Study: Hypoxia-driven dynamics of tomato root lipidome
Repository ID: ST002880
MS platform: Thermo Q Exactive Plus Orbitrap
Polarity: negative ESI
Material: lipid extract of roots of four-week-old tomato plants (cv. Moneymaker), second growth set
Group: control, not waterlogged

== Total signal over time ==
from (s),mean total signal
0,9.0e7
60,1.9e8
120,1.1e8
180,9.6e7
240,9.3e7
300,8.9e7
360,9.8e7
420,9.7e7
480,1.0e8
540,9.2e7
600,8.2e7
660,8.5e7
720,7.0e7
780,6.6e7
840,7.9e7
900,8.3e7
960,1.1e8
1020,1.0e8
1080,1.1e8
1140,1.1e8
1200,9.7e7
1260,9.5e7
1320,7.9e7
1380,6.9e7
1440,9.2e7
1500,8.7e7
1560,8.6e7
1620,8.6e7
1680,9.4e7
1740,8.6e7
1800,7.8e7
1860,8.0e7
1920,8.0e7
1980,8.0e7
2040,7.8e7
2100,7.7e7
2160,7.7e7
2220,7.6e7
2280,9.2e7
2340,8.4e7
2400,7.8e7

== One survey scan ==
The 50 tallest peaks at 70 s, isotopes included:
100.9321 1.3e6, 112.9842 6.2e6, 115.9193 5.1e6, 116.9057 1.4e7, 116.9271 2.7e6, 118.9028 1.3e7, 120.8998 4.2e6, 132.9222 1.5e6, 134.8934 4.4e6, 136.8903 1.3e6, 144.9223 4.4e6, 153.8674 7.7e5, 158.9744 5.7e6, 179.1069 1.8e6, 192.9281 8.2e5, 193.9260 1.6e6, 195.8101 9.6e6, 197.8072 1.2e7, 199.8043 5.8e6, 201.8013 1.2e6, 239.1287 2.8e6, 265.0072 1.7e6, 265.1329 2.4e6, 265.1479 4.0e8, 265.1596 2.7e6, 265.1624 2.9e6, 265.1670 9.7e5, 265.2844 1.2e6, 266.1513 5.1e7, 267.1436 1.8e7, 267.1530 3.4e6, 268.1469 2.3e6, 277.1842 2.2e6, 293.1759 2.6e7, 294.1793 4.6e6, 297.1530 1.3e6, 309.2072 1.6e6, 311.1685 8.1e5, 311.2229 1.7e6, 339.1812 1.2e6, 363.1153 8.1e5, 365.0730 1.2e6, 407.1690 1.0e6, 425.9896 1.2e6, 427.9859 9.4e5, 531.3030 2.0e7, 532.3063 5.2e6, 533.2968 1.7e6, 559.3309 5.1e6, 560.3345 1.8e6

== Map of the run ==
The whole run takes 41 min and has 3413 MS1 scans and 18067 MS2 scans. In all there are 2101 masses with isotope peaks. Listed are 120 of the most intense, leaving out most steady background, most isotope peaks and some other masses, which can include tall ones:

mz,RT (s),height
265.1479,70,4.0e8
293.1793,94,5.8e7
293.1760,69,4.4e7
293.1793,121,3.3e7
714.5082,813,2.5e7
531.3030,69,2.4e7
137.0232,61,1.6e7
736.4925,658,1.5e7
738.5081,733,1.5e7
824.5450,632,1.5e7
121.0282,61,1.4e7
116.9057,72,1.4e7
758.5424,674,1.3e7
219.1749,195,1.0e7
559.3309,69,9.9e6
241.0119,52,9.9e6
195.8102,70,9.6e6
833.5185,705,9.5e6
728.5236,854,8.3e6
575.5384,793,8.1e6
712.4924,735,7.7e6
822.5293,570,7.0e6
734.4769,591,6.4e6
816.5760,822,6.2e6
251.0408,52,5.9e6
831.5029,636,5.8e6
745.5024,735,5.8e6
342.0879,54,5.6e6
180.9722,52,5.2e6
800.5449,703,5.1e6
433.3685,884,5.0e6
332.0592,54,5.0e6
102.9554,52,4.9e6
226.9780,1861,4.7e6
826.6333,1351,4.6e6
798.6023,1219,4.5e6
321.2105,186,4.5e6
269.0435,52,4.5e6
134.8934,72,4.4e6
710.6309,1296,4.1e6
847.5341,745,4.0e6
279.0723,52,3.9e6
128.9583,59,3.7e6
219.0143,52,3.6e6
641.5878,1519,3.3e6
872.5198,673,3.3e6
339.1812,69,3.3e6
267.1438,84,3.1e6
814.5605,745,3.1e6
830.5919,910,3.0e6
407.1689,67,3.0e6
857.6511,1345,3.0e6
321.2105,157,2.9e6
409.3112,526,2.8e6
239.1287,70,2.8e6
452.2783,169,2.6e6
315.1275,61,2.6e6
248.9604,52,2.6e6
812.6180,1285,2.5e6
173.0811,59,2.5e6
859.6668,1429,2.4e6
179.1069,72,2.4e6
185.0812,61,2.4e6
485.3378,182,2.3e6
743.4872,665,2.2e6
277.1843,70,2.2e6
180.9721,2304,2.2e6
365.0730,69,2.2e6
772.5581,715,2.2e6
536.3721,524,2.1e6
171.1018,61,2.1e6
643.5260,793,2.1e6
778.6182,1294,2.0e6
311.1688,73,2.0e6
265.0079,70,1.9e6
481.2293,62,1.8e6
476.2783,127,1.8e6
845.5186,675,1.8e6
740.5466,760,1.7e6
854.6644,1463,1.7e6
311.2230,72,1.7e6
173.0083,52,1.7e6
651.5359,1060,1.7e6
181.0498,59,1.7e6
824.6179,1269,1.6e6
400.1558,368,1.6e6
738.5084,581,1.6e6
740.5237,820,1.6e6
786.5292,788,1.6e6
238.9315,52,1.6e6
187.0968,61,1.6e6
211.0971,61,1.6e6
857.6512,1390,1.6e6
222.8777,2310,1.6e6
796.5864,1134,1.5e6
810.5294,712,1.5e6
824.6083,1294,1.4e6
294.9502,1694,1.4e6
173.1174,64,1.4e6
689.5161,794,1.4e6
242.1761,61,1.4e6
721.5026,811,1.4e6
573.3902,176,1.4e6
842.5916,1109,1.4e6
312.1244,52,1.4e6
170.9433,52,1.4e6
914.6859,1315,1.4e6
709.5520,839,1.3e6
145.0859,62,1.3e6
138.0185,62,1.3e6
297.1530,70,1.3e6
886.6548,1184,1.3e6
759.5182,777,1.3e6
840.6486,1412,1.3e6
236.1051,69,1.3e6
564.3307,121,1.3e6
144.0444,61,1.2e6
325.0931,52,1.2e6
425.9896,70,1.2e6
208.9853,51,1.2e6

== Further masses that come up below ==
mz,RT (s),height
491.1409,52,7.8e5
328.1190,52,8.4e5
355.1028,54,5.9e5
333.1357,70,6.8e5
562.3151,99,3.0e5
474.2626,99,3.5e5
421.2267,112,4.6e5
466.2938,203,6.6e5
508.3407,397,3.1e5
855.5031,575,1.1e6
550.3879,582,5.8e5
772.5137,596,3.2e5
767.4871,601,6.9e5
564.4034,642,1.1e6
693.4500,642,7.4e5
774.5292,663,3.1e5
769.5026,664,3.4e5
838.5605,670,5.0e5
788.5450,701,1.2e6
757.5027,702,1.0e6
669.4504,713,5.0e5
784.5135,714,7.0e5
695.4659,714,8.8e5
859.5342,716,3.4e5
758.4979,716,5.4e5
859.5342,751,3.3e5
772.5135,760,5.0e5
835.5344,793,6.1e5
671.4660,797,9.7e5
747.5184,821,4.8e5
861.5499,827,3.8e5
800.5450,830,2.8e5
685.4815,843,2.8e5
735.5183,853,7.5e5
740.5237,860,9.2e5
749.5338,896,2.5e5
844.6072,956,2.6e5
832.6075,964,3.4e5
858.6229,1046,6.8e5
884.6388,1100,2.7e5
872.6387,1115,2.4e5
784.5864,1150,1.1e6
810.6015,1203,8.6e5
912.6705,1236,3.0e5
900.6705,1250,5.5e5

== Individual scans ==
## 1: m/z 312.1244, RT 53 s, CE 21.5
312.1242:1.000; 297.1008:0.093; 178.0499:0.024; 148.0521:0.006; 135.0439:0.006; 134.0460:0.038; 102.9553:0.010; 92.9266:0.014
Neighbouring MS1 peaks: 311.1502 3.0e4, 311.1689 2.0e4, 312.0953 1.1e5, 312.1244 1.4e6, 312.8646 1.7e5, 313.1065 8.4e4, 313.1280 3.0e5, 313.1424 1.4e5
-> Likely feruloyltyramine, COc1cc(C=CC(=O)NCCc2ccc(O)cc2)ccc1O or a close isomer (C18H19NO4, [M-H]-). Estimated probability 0.83.
Peak assignments: 134.0460 = C4H8NO4-; 178.0499 = C9H8NO3-; 297.1008 = C17H15NO4-•; 312.1242 = C18H18NO4- (precursor)
Chance of each structure for C18H19NO4 [M-H]-: 0.49 feruloyltyramine, COc1cc(C=CC(=O)NCCc2ccc(O)cc2)ccc1O; 0.05 COc1ccc(C=CC(=O)NCCc2ccc(O)cc2)cc1O; 0.04 N-Caffeoyl O-methyltyramine, COc1ccc(CCNC(=O)C=Cc2ccc(O)c(O)c2)cc1; 0.42 something else

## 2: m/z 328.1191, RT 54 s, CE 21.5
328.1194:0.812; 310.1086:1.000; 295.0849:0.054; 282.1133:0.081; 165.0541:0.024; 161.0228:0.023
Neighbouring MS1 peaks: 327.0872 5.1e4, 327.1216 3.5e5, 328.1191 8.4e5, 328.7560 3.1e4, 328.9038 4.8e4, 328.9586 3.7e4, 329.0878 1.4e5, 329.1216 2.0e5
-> Putatively N-trans-Feruloyloctopamine (C18H19NO5, [M-H]-): COc1cc(C=CC(=O)NCC(O)c2ccc(O)cc2)ccc1O No standard was run, so an isomer is possible. (Cinnamic acids and derivatives).
Peak assignments: 310.1086 = C18H16NO4-; 328.1194 = C18H18NO5- (precursor)

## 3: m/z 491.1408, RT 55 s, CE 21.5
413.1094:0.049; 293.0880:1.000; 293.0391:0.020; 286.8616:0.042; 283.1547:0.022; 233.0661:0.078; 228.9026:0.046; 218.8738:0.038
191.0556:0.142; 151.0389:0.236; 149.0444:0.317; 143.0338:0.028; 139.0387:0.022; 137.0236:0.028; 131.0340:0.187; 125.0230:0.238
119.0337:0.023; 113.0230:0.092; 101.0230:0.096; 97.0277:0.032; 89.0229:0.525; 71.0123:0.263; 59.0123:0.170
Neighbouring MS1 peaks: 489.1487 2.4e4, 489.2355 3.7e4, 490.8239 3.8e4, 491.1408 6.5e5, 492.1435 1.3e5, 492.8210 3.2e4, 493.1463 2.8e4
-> Gaultherin, C19H26O12, [M+HCOO]-, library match (level 2). SMILES COC(=O)c1ccccc1OC1OC(COC2OCC(O)C(O)C2O)C(O)C(O)C1O A positional isomer or stereoisomer could give the same spectrum. Class: Organic oxygen compounds / Organooxygen compounds.
Peak assignments: 131.0340 = C5H7O4-; 137.0236 = C7H5O3-; 191.0556 = C7H11O6-; 233.0661 = C9H13O7-; 293.0880 = C11H17O9-; 413.1094 = C18H21O11-

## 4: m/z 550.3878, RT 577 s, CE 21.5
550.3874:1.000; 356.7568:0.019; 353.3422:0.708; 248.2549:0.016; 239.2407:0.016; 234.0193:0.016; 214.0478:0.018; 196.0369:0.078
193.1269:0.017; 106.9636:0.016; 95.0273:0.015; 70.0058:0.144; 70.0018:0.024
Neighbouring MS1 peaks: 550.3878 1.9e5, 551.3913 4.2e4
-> Lipid: LPE 23:0 (C28H58NO7P, [M-H]-). Branching and the place of the chain on the backbone are not determined.
Peak assignments: 196.0369 = C5H11NO5P-; 353.3422 = C23H45O2-; 550.3874 = C28H57NO7P- (precursor)

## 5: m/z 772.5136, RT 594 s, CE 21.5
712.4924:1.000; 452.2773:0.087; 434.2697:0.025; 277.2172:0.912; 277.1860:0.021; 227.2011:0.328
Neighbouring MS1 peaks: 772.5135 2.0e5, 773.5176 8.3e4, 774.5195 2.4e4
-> [M+HCOO]- of PC 14:0_18:3, C40H74NO8P (rule-based lipid annotation). Double-bond positions are not determined.
Peak assignments: 227.2011 = C14H27O2-; 277.2172 = C18H29O2-; 452.2773 = C21H43NO7P-; 712.4924 = C39H71NO8P-

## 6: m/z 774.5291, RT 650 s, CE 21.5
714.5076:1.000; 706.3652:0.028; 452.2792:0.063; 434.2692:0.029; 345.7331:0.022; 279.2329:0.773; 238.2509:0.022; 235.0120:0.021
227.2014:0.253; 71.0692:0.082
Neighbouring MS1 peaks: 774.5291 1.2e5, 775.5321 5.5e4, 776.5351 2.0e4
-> [M+HCOO]- of PC 14:0_18:2, C40H76NO8P (rule-based lipid annotation). Double-bond positions are not determined.
Peak assignments: 227.2014 = C14H27O2-; 279.2329 = C18H31O2-; 452.2792 = C21H43NO7P-; 714.5076 = C39H73NO8P-

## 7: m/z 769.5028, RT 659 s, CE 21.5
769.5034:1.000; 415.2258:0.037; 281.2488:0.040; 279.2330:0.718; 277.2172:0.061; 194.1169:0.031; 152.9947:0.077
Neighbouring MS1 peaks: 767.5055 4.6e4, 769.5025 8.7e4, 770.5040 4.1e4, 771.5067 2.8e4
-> Fragments are those of a phosphatidylglycerol (or its isomer BMP). Mass fits PG 18:2_18:2, C42H75O10P, as [M-H]-. Chain lengths come from the fragments; sn-positions and double-bond positions are open.
Peak assignments: 277.2172 = C18H29O2-; 279.2330 = C18H31O2-; 281.2488 = C18H33O2-; 415.2258 = C21H36O6P-; 769.5034 = C42H74O10P- (precursor)

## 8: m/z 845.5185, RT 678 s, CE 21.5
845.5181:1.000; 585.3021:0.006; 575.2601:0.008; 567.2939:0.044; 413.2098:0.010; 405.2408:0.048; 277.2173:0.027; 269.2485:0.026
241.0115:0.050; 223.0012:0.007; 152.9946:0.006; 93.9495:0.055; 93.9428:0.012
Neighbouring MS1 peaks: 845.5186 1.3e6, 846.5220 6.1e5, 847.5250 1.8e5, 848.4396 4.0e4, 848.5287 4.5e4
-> Fragments are those of a phosphatidylinositol. Mass fits PI 17:0_18:3, C44H79O13P, as [M-H]-. Double-bond positions are not determined.
Peak assignments: 223.0012 = C6H8O7P-; 241.0115 = C6H10O8P-; 269.2485 = C17H33O2-; 277.2173 = C18H29O2-; 405.2408 = C20H38O6P-; 413.2098 = C21H34O6P-; 567.2939 = C26H48O11P-; 845.5181 = C44H78O13P- (precursor)

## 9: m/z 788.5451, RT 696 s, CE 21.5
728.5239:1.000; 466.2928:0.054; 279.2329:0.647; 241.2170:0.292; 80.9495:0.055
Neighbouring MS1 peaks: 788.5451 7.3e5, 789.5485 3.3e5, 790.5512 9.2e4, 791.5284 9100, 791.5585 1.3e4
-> Level 3: PC 15:0_18:2 | C41H78NO8P | [M+HCOO]-. Double-bond positions are not determined.
Peak assignments: 241.2170 = C15H29O2-; 279.2329 = C18H31O2-; 466.2928 = C22H45NO7P-; 728.5239 = C40H75NO8P-

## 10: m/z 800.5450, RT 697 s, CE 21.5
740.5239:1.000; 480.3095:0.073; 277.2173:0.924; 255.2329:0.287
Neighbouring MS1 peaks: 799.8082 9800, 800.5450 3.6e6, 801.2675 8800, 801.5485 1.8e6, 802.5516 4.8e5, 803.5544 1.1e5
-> Fragments are those of a phosphatidylcholine. Mass fits PC 16:0_18:3, C42H78NO8P, as [M+HCOO]-. Double-bond positions are not determined.
Peak assignments: 255.2329 = C16H31O2-; 277.2173 = C18H29O2-; 480.3095 = C23H47NO7P-; 740.5239 = C41H75NO8P-

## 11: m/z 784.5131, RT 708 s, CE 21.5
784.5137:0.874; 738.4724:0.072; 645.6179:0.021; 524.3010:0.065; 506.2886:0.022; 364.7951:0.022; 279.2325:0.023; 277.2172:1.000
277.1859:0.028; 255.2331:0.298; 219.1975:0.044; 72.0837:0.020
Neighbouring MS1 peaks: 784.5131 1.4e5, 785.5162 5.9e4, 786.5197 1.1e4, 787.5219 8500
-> Probably PS 36:3, C42H76NO10P, as [M-H]-. Estimated probability 0.84.
Peak assignments: 255.2331 = C16H31O2-; 277.2172 = C18H29O2-; 738.4724 = C40H69NO9P-; 784.5137 = C42H75NO10P- (precursor)

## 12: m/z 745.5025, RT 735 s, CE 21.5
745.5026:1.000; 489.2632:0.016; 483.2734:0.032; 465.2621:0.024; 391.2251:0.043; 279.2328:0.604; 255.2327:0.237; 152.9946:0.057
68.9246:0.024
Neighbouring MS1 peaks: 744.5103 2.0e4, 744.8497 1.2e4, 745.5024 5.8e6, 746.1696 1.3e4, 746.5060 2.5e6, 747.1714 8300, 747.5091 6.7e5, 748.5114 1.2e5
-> The fragments point to phosphatidylglycerol (or its isomer BMP): PG 16:0_18:2, C40H75O10P, [M-H]-.
Peak assignments: 255.2327 = C16H31O2-; 279.2328 = C18H31O2-; 391.2251 = C19H36O6P-; 483.2734 = C22H44O9P-; 745.5026 = C40H74O10P- (precursor)

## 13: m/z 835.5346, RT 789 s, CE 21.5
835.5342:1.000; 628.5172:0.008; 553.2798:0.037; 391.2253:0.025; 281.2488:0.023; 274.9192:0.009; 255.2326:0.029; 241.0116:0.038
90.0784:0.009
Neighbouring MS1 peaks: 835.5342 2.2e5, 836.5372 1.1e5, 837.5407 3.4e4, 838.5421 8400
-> [M-H]- of PI 16:0_18:1, C43H81O13P (rule-based lipid annotation). Double-bond positions are not determined.
Peak assignments: 241.0116 = C6H10O8P-; 255.2326 = C16H31O2-; 281.2488 = C18H33O2-; 391.2253 = C19H36O6P-; 835.5342 = C43H80O13P- (precursor)

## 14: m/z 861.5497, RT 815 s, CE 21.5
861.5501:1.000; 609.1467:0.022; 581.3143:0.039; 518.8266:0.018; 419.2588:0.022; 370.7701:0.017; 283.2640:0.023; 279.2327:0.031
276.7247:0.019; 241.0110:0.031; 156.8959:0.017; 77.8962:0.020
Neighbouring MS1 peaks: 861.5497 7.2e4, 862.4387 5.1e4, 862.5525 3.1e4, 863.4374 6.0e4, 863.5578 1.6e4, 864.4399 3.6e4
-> Fragments are those of a phosphatidylinositol. Mass fits PI 18:0_18:2, C45H83O13P, as [M-H]-.
Peak assignments: 241.0110 = C6H10O8P-; 279.2327 = C18H31O2-; 283.2640 = C18H35O2-; 419.2588 = C28H35O3-; 861.5501 = C45H82O13P- (precursor)

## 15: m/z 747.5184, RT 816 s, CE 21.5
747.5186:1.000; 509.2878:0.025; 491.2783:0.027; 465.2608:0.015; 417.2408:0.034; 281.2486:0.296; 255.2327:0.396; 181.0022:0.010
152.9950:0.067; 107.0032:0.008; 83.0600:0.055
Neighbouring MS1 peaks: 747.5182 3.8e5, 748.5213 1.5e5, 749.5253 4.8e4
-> [M-H]- of PG 16:0_18:1, C40H77O10P (rule-based lipid annotation).
Peak assignments: 152.9950 = C3H6O5P-; 255.2327 = C16H31O2-; 281.2486 = C18H33O2-; 417.2408 = C21H38O6P-; 491.2783 = C24H44O8P-; 509.2878 = C24H46O9P-; 747.5186 = C40H76O10P- (precursor)

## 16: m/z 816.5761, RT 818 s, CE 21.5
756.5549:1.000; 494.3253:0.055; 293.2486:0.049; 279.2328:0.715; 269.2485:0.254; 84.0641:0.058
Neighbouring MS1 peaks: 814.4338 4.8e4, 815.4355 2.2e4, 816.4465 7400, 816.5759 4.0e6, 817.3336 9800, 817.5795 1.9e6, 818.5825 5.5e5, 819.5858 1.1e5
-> phosphatidylcholine; PC 17:0_18:2; C43H82NO8P; [M+HCOO]-. Double-bond positions are not determined.
Peak assignments: 269.2485 = C17H33O2-; 279.2328 = C18H31O2-; 293.2486 = C19H33O2-; 494.3253 = C24H49NO7P-; 756.5549 = C42H79NO8P-

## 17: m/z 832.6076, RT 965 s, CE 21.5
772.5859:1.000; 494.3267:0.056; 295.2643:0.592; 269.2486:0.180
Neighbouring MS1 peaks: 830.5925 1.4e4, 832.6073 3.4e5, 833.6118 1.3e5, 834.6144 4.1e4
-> phosphatidylcholine; PC 17:0_19:1; C44H86NO8P; [M+HCOO]-.
Peak assignments: 269.2486 = C17H33O2-; 295.2643 = C19H35O2-; 772.5859 = C43H83NO8P-

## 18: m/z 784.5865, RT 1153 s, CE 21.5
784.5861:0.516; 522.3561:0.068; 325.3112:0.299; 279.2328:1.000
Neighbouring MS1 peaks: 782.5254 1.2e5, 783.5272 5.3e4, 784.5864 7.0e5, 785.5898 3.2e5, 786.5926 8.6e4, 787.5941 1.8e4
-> phosphatidylethanolamine; PE 18:2_21:0; C44H84NO8P; [M-H]-. Double-bond positions are not determined.
Peak assignments: 279.2328 = C18H31O2-; 325.3112 = C21H41O2-; 522.3561 = C26H53NO7P-; 784.5861 = C44H83NO8P- (precursor)

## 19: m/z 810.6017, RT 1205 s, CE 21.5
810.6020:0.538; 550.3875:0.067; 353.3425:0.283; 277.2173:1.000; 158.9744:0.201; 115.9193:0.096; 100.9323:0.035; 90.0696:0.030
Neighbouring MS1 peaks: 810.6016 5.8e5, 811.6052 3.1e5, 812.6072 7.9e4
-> [M-H]- of PE 18:3_23:0, C46H86NO8P (rule-based lipid annotation).
Peak assignments: 277.2173 = C18H29O2-; 353.3425 = C23H45O2-; 550.3875 = C28H57NO7P-; 810.6020 = C46H85NO8P- (precursor)

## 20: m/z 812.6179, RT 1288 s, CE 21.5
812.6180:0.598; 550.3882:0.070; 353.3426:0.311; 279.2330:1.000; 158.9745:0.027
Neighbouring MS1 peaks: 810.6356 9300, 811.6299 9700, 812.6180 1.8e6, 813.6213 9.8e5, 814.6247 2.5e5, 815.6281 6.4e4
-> Level 3: PE 18:2_23:0 | C46H88NO8P | [M-H]-.
Peak assignments: 279.2330 = C18H31O2-; 353.3426 = C23H45O2-; 550.3882 = C28H57NO7P-; 812.6180 = C46H87NO8P- (precursor)

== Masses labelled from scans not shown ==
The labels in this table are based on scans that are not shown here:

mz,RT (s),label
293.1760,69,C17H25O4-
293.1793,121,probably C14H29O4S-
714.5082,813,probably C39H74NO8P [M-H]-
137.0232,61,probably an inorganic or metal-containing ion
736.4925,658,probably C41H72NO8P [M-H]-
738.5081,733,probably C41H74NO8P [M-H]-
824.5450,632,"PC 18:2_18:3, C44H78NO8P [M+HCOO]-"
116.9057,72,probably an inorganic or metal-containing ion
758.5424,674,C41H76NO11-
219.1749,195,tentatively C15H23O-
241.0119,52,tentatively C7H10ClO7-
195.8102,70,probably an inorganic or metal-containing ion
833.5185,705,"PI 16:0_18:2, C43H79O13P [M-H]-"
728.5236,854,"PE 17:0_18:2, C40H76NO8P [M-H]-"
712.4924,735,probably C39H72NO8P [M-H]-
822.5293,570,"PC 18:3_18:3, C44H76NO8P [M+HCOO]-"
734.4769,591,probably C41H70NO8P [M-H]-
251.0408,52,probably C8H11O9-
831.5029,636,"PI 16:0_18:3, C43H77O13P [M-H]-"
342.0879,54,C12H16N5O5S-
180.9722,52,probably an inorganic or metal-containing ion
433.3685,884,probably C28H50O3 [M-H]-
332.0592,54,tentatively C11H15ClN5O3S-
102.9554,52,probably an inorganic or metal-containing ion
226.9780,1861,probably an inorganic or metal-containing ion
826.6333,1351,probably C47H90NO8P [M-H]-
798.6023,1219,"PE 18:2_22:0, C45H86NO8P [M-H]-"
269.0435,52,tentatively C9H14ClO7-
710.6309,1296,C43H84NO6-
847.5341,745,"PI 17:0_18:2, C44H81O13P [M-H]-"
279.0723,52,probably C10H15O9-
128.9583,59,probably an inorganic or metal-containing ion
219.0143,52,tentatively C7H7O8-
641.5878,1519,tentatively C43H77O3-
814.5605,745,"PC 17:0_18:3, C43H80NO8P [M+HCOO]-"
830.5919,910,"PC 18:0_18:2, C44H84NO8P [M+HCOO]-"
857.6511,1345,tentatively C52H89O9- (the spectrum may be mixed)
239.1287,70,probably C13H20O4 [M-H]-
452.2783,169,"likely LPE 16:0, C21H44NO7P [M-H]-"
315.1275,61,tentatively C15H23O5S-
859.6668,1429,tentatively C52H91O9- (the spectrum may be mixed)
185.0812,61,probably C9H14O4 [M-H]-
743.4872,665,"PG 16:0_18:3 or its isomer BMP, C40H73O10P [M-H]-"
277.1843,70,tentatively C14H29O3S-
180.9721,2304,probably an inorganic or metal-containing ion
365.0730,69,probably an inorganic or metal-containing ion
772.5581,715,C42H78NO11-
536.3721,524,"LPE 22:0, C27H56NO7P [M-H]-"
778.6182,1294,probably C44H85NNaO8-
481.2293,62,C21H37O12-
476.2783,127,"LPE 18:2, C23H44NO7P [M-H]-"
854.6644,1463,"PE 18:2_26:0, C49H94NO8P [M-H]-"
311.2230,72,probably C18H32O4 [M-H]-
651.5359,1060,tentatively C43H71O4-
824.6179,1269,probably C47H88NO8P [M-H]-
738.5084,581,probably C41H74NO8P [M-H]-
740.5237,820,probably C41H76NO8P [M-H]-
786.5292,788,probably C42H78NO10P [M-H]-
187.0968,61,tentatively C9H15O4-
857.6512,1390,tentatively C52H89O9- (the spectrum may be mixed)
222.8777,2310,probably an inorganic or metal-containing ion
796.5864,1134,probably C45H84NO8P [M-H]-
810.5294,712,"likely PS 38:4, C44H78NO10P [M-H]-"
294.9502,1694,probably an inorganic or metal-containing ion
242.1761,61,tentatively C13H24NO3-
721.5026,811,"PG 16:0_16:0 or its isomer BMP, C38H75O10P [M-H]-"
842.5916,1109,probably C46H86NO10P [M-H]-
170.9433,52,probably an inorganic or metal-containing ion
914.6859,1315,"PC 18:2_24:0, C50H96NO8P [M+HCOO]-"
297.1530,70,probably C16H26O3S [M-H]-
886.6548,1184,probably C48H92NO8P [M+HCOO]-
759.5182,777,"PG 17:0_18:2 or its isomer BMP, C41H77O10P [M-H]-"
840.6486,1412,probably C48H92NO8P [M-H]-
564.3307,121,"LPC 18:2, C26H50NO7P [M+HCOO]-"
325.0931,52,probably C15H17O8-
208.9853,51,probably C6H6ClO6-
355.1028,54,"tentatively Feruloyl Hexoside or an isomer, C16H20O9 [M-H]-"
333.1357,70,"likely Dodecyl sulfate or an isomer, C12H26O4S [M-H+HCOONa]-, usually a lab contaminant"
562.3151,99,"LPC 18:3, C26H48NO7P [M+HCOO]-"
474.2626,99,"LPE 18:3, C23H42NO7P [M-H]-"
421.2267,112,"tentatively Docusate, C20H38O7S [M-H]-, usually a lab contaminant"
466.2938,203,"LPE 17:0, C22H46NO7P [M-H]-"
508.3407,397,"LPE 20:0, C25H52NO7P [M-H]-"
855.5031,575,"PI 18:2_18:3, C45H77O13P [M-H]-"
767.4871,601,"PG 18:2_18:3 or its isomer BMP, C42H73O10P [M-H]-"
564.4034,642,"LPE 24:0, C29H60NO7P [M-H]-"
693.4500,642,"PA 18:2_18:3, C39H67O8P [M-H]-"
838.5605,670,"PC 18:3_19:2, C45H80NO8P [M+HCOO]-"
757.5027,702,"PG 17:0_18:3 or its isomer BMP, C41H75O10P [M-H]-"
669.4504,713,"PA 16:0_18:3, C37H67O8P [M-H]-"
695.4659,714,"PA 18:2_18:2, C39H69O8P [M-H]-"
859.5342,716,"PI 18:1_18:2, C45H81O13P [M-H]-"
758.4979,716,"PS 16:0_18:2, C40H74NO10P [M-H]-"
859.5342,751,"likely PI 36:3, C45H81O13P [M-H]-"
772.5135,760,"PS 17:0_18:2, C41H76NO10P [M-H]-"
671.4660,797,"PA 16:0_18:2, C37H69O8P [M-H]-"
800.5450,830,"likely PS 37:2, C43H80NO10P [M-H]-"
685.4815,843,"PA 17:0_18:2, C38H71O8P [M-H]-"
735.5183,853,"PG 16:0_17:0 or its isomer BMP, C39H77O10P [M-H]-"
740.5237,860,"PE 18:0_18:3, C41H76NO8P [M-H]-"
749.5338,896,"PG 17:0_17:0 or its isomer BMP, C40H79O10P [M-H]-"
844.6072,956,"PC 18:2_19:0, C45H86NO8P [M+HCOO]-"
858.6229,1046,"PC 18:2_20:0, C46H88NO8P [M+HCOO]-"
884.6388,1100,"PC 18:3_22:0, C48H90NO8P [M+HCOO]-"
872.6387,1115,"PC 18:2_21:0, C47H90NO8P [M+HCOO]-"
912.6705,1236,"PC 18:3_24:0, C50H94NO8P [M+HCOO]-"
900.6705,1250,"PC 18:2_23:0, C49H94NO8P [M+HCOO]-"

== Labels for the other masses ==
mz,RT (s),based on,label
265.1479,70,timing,"probably [M-H]- of the molecule that gives 333.1357 (likely Dodecyl sulfate or an isomer), usually a lab contaminant"
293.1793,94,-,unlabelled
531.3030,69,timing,"probably [2M-H]- of the molecule that gives 333.1357 (likely Dodecyl sulfate or an isomer), usually a lab contaminant"
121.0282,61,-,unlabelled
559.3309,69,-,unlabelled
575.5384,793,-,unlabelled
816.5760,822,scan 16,"PC 17:0_18:2, C43H82NO8P [M+HCOO]-"
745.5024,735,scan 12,"PG 16:0_18:2 or its isomer BMP, C40H75O10P [M-H]-"
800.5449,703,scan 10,"PC 16:0_18:3, C42H78NO8P [M+HCOO]-"
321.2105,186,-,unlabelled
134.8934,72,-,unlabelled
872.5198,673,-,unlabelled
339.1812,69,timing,probably [M+HCOO]- of the molecule that gives 293.1760 (C17H26O4)
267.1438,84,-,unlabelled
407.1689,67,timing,probably [M+CF3COO]- of the molecule that gives 293.1760 (C17H26O4)
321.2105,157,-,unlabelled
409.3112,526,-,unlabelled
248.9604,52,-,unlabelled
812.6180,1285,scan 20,"PE 18:2_23:0, C46H88NO8P [M-H]-"
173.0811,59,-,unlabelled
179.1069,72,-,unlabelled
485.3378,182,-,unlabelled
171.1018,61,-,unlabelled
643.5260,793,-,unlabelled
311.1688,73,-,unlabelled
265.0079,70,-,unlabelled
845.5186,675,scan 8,"PI 17:0_18:3, C44H79O13P [M-H]-"
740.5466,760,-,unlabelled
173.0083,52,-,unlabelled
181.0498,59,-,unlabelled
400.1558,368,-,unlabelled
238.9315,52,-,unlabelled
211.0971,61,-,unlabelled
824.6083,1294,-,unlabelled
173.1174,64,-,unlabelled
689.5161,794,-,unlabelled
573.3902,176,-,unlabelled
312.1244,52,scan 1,"likely feruloyltyramine or an isomer, C18H19NO4 [M-H]-"
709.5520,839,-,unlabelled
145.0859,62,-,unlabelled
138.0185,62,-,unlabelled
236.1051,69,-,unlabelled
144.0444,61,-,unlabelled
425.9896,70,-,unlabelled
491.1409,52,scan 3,"putatively Gaultherin or an isomer, C19H26O12 [M+HCOO]-"
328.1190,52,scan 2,"putatively N-trans-Feruloyloctopamine, C18H19NO5 [M-H]-"
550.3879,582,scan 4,"LPE 23:0, C28H58NO7P [M-H]-"
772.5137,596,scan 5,"PC 14:0_18:3, C40H74NO8P [M+HCOO]-"
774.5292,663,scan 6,"PC 14:0_18:2, C40H76NO8P [M+HCOO]-"
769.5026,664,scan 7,"PG 18:2_18:2 or its isomer BMP, C42H75O10P [M-H]-"
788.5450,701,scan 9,"PC 15:0_18:2, C41H78NO8P [M+HCOO]-"
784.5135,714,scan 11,"likely PS 36:3, C42H76NO10P [M-H]-"
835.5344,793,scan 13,"PI 16:0_18:1, C43H81O13P [M-H]-"
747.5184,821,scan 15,"PG 16:0_18:1 or its isomer BMP, C40H77O10P [M-H]-"
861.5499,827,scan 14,"PI 18:0_18:2, C45H83O13P [M-H]-"
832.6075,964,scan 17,"PC 17:0_19:1, C44H86NO8P [M+HCOO]-"
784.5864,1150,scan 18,"PE 18:2_21:0, C44H84NO8P [M-H]-"
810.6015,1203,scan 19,"PE 18:3_23:0, C46H86NO8P [M-H]-"

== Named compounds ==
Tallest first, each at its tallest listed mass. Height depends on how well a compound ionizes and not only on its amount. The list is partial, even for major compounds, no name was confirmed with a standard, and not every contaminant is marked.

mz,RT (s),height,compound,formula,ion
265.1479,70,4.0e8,"likely Dodecyl sulfate or an isomer, usually a lab contaminant",C12H26O4S,probably [M-H]-
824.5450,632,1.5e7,PC 18:2_18:3,C44H78NO8P,[M+HCOO]-
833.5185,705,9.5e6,PI 16:0_18:2,C43H79O13P,[M-H]-
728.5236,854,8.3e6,PE 17:0_18:2,C40H76NO8P,[M-H]-
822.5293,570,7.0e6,PC 18:3_18:3,C44H76NO8P,[M+HCOO]-
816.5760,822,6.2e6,PC 17:0_18:2,C43H82NO8P,[M+HCOO]-
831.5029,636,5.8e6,PI 16:0_18:3,C43H77O13P,[M-H]-
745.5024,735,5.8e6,PG 16:0_18:2 or its isomer BMP,C40H75O10P,[M-H]-
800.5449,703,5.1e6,PC 16:0_18:3,C42H78NO8P,[M+HCOO]-
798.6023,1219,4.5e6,PE 18:2_22:0,C45H86NO8P,[M-H]-
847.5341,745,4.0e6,PI 17:0_18:2,C44H81O13P,[M-H]-
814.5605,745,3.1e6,PC 17:0_18:3,C43H80NO8P,[M+HCOO]-
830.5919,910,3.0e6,PC 18:0_18:2,C44H84NO8P,[M+HCOO]-
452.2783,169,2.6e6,likely LPE 16:0,C21H44NO7P,[M-H]-
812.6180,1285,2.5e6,PE 18:2_23:0,C46H88NO8P,[M-H]-
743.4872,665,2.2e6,PG 16:0_18:3 or its isomer BMP,C40H73O10P,[M-H]-
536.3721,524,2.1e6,LPE 22:0,C27H56NO7P,[M-H]-
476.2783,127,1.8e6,LPE 18:2,C23H44NO7P,[M-H]-
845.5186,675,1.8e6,PI 17:0_18:3,C44H79O13P,[M-H]-
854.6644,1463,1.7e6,PE 18:2_26:0,C49H94NO8P,[M-H]-
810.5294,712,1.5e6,likely PS 38:4,C44H78NO10P,[M-H]-
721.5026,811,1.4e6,PG 16:0_16:0 or its isomer BMP,C38H75O10P,[M-H]-
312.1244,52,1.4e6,likely feruloyltyramine or an isomer,C18H19NO4,[M-H]-
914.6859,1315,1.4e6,PC 18:2_24:0,C50H96NO8P,[M+HCOO]-
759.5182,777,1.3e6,PG 17:0_18:2 or its isomer BMP,C41H77O10P,[M-H]-
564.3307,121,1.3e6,LPC 18:2,C26H50NO7P,[M+HCOO]-
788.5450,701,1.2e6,PC 15:0_18:2,C41H78NO8P,[M+HCOO]-
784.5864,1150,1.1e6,PE 18:2_21:0,C44H84NO8P,[M-H]-
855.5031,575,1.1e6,PI 18:2_18:3,C45H77O13P,[M-H]-
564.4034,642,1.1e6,LPE 24:0,C29H60NO7P,[M-H]-
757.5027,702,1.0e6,PG 17:0_18:3 or its isomer BMP,C41H75O10P,[M-H]-
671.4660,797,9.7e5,PA 16:0_18:2,C37H69O8P,[M-H]-
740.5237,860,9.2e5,PE 18:0_18:3,C41H76NO8P,[M-H]-
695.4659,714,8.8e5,PA 18:2_18:2,C39H69O8P,[M-H]-
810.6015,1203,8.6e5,PE 18:3_23:0,C46H86NO8P,[M-H]-
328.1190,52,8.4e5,putatively N-trans-Feruloyloctopamine,C18H19NO5,[M-H]-
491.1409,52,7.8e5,putatively Gaultherin or an isomer,C19H26O12,[M+HCOO]-
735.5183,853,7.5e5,PG 16:0_17:0 or its isomer BMP,C39H77O10P,[M-H]-
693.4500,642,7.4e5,PA 18:2_18:3,C39H67O8P,[M-H]-
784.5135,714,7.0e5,likely PS 36:3,C42H76NO10P,[M-H]-
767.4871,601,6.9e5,PG 18:2_18:3 or its isomer BMP,C42H73O10P,[M-H]-
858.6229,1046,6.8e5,PC 18:2_20:0,C46H88NO8P,[M+HCOO]-
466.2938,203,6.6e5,LPE 17:0,C22H46NO7P,[M-H]-
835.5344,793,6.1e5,PI 16:0_18:1,C43H81O13P,[M-H]-
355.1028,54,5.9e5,tentatively Feruloyl Hexoside or an isomer,C16H20O9,[M-H]-
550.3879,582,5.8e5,LPE 23:0,C28H58NO7P,[M-H]-
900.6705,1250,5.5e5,PC 18:2_23:0,C49H94NO8P,[M+HCOO]-
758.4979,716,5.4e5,PS 16:0_18:2,C40H74NO10P,[M-H]-
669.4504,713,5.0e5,PA 16:0_18:3,C37H67O8P,[M-H]-
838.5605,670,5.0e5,PC 18:3_19:2,C45H80NO8P,[M+HCOO]-
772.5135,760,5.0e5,PS 17:0_18:2,C41H76NO10P,[M-H]-
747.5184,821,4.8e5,PG 16:0_18:1 or its isomer BMP,C40H77O10P,[M-H]-
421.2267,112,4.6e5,"tentatively Docusate, usually a lab contaminant",C20H38O7S,[M-H]-
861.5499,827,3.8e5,PI 18:0_18:2,C45H83O13P,[M-H]-
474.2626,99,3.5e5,LPE 18:3,C23H42NO7P,[M-H]-
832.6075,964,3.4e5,PC 17:0_19:1,C44H86NO8P,[M+HCOO]-
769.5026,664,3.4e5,PG 18:2_18:2 or its isomer BMP,C42H75O10P,[M-H]-
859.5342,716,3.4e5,PI 18:1_18:2,C45H81O13P,[M-H]-
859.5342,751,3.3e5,likely PI 36:3,C45H81O13P,[M-H]-
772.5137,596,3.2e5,PC 14:0_18:3,C40H74NO8P,[M+HCOO]-
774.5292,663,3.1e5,PC 14:0_18:2,C40H76NO8P,[M+HCOO]-
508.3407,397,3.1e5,LPE 20:0,C25H52NO7P,[M-H]-
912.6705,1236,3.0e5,PC 18:3_24:0,C50H94NO8P,[M+HCOO]-
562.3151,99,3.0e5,LPC 18:3,C26H48NO7P,[M+HCOO]-
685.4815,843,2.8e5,PA 17:0_18:2,C38H71O8P,[M-H]-
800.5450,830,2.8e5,likely PS 37:2,C43H80NO10P,[M-H]-
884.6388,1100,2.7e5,PC 18:3_22:0,C48H90NO8P,[M+HCOO]-
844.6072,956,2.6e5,PC 18:2_19:0,C45H86NO8P,[M+HCOO]-
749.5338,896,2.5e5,PG 17:0_17:0 or its isomer BMP,C40H79O10P,[M-H]-
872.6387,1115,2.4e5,PC 18:2_21:0,C47H90NO8P,[M+HCOO]-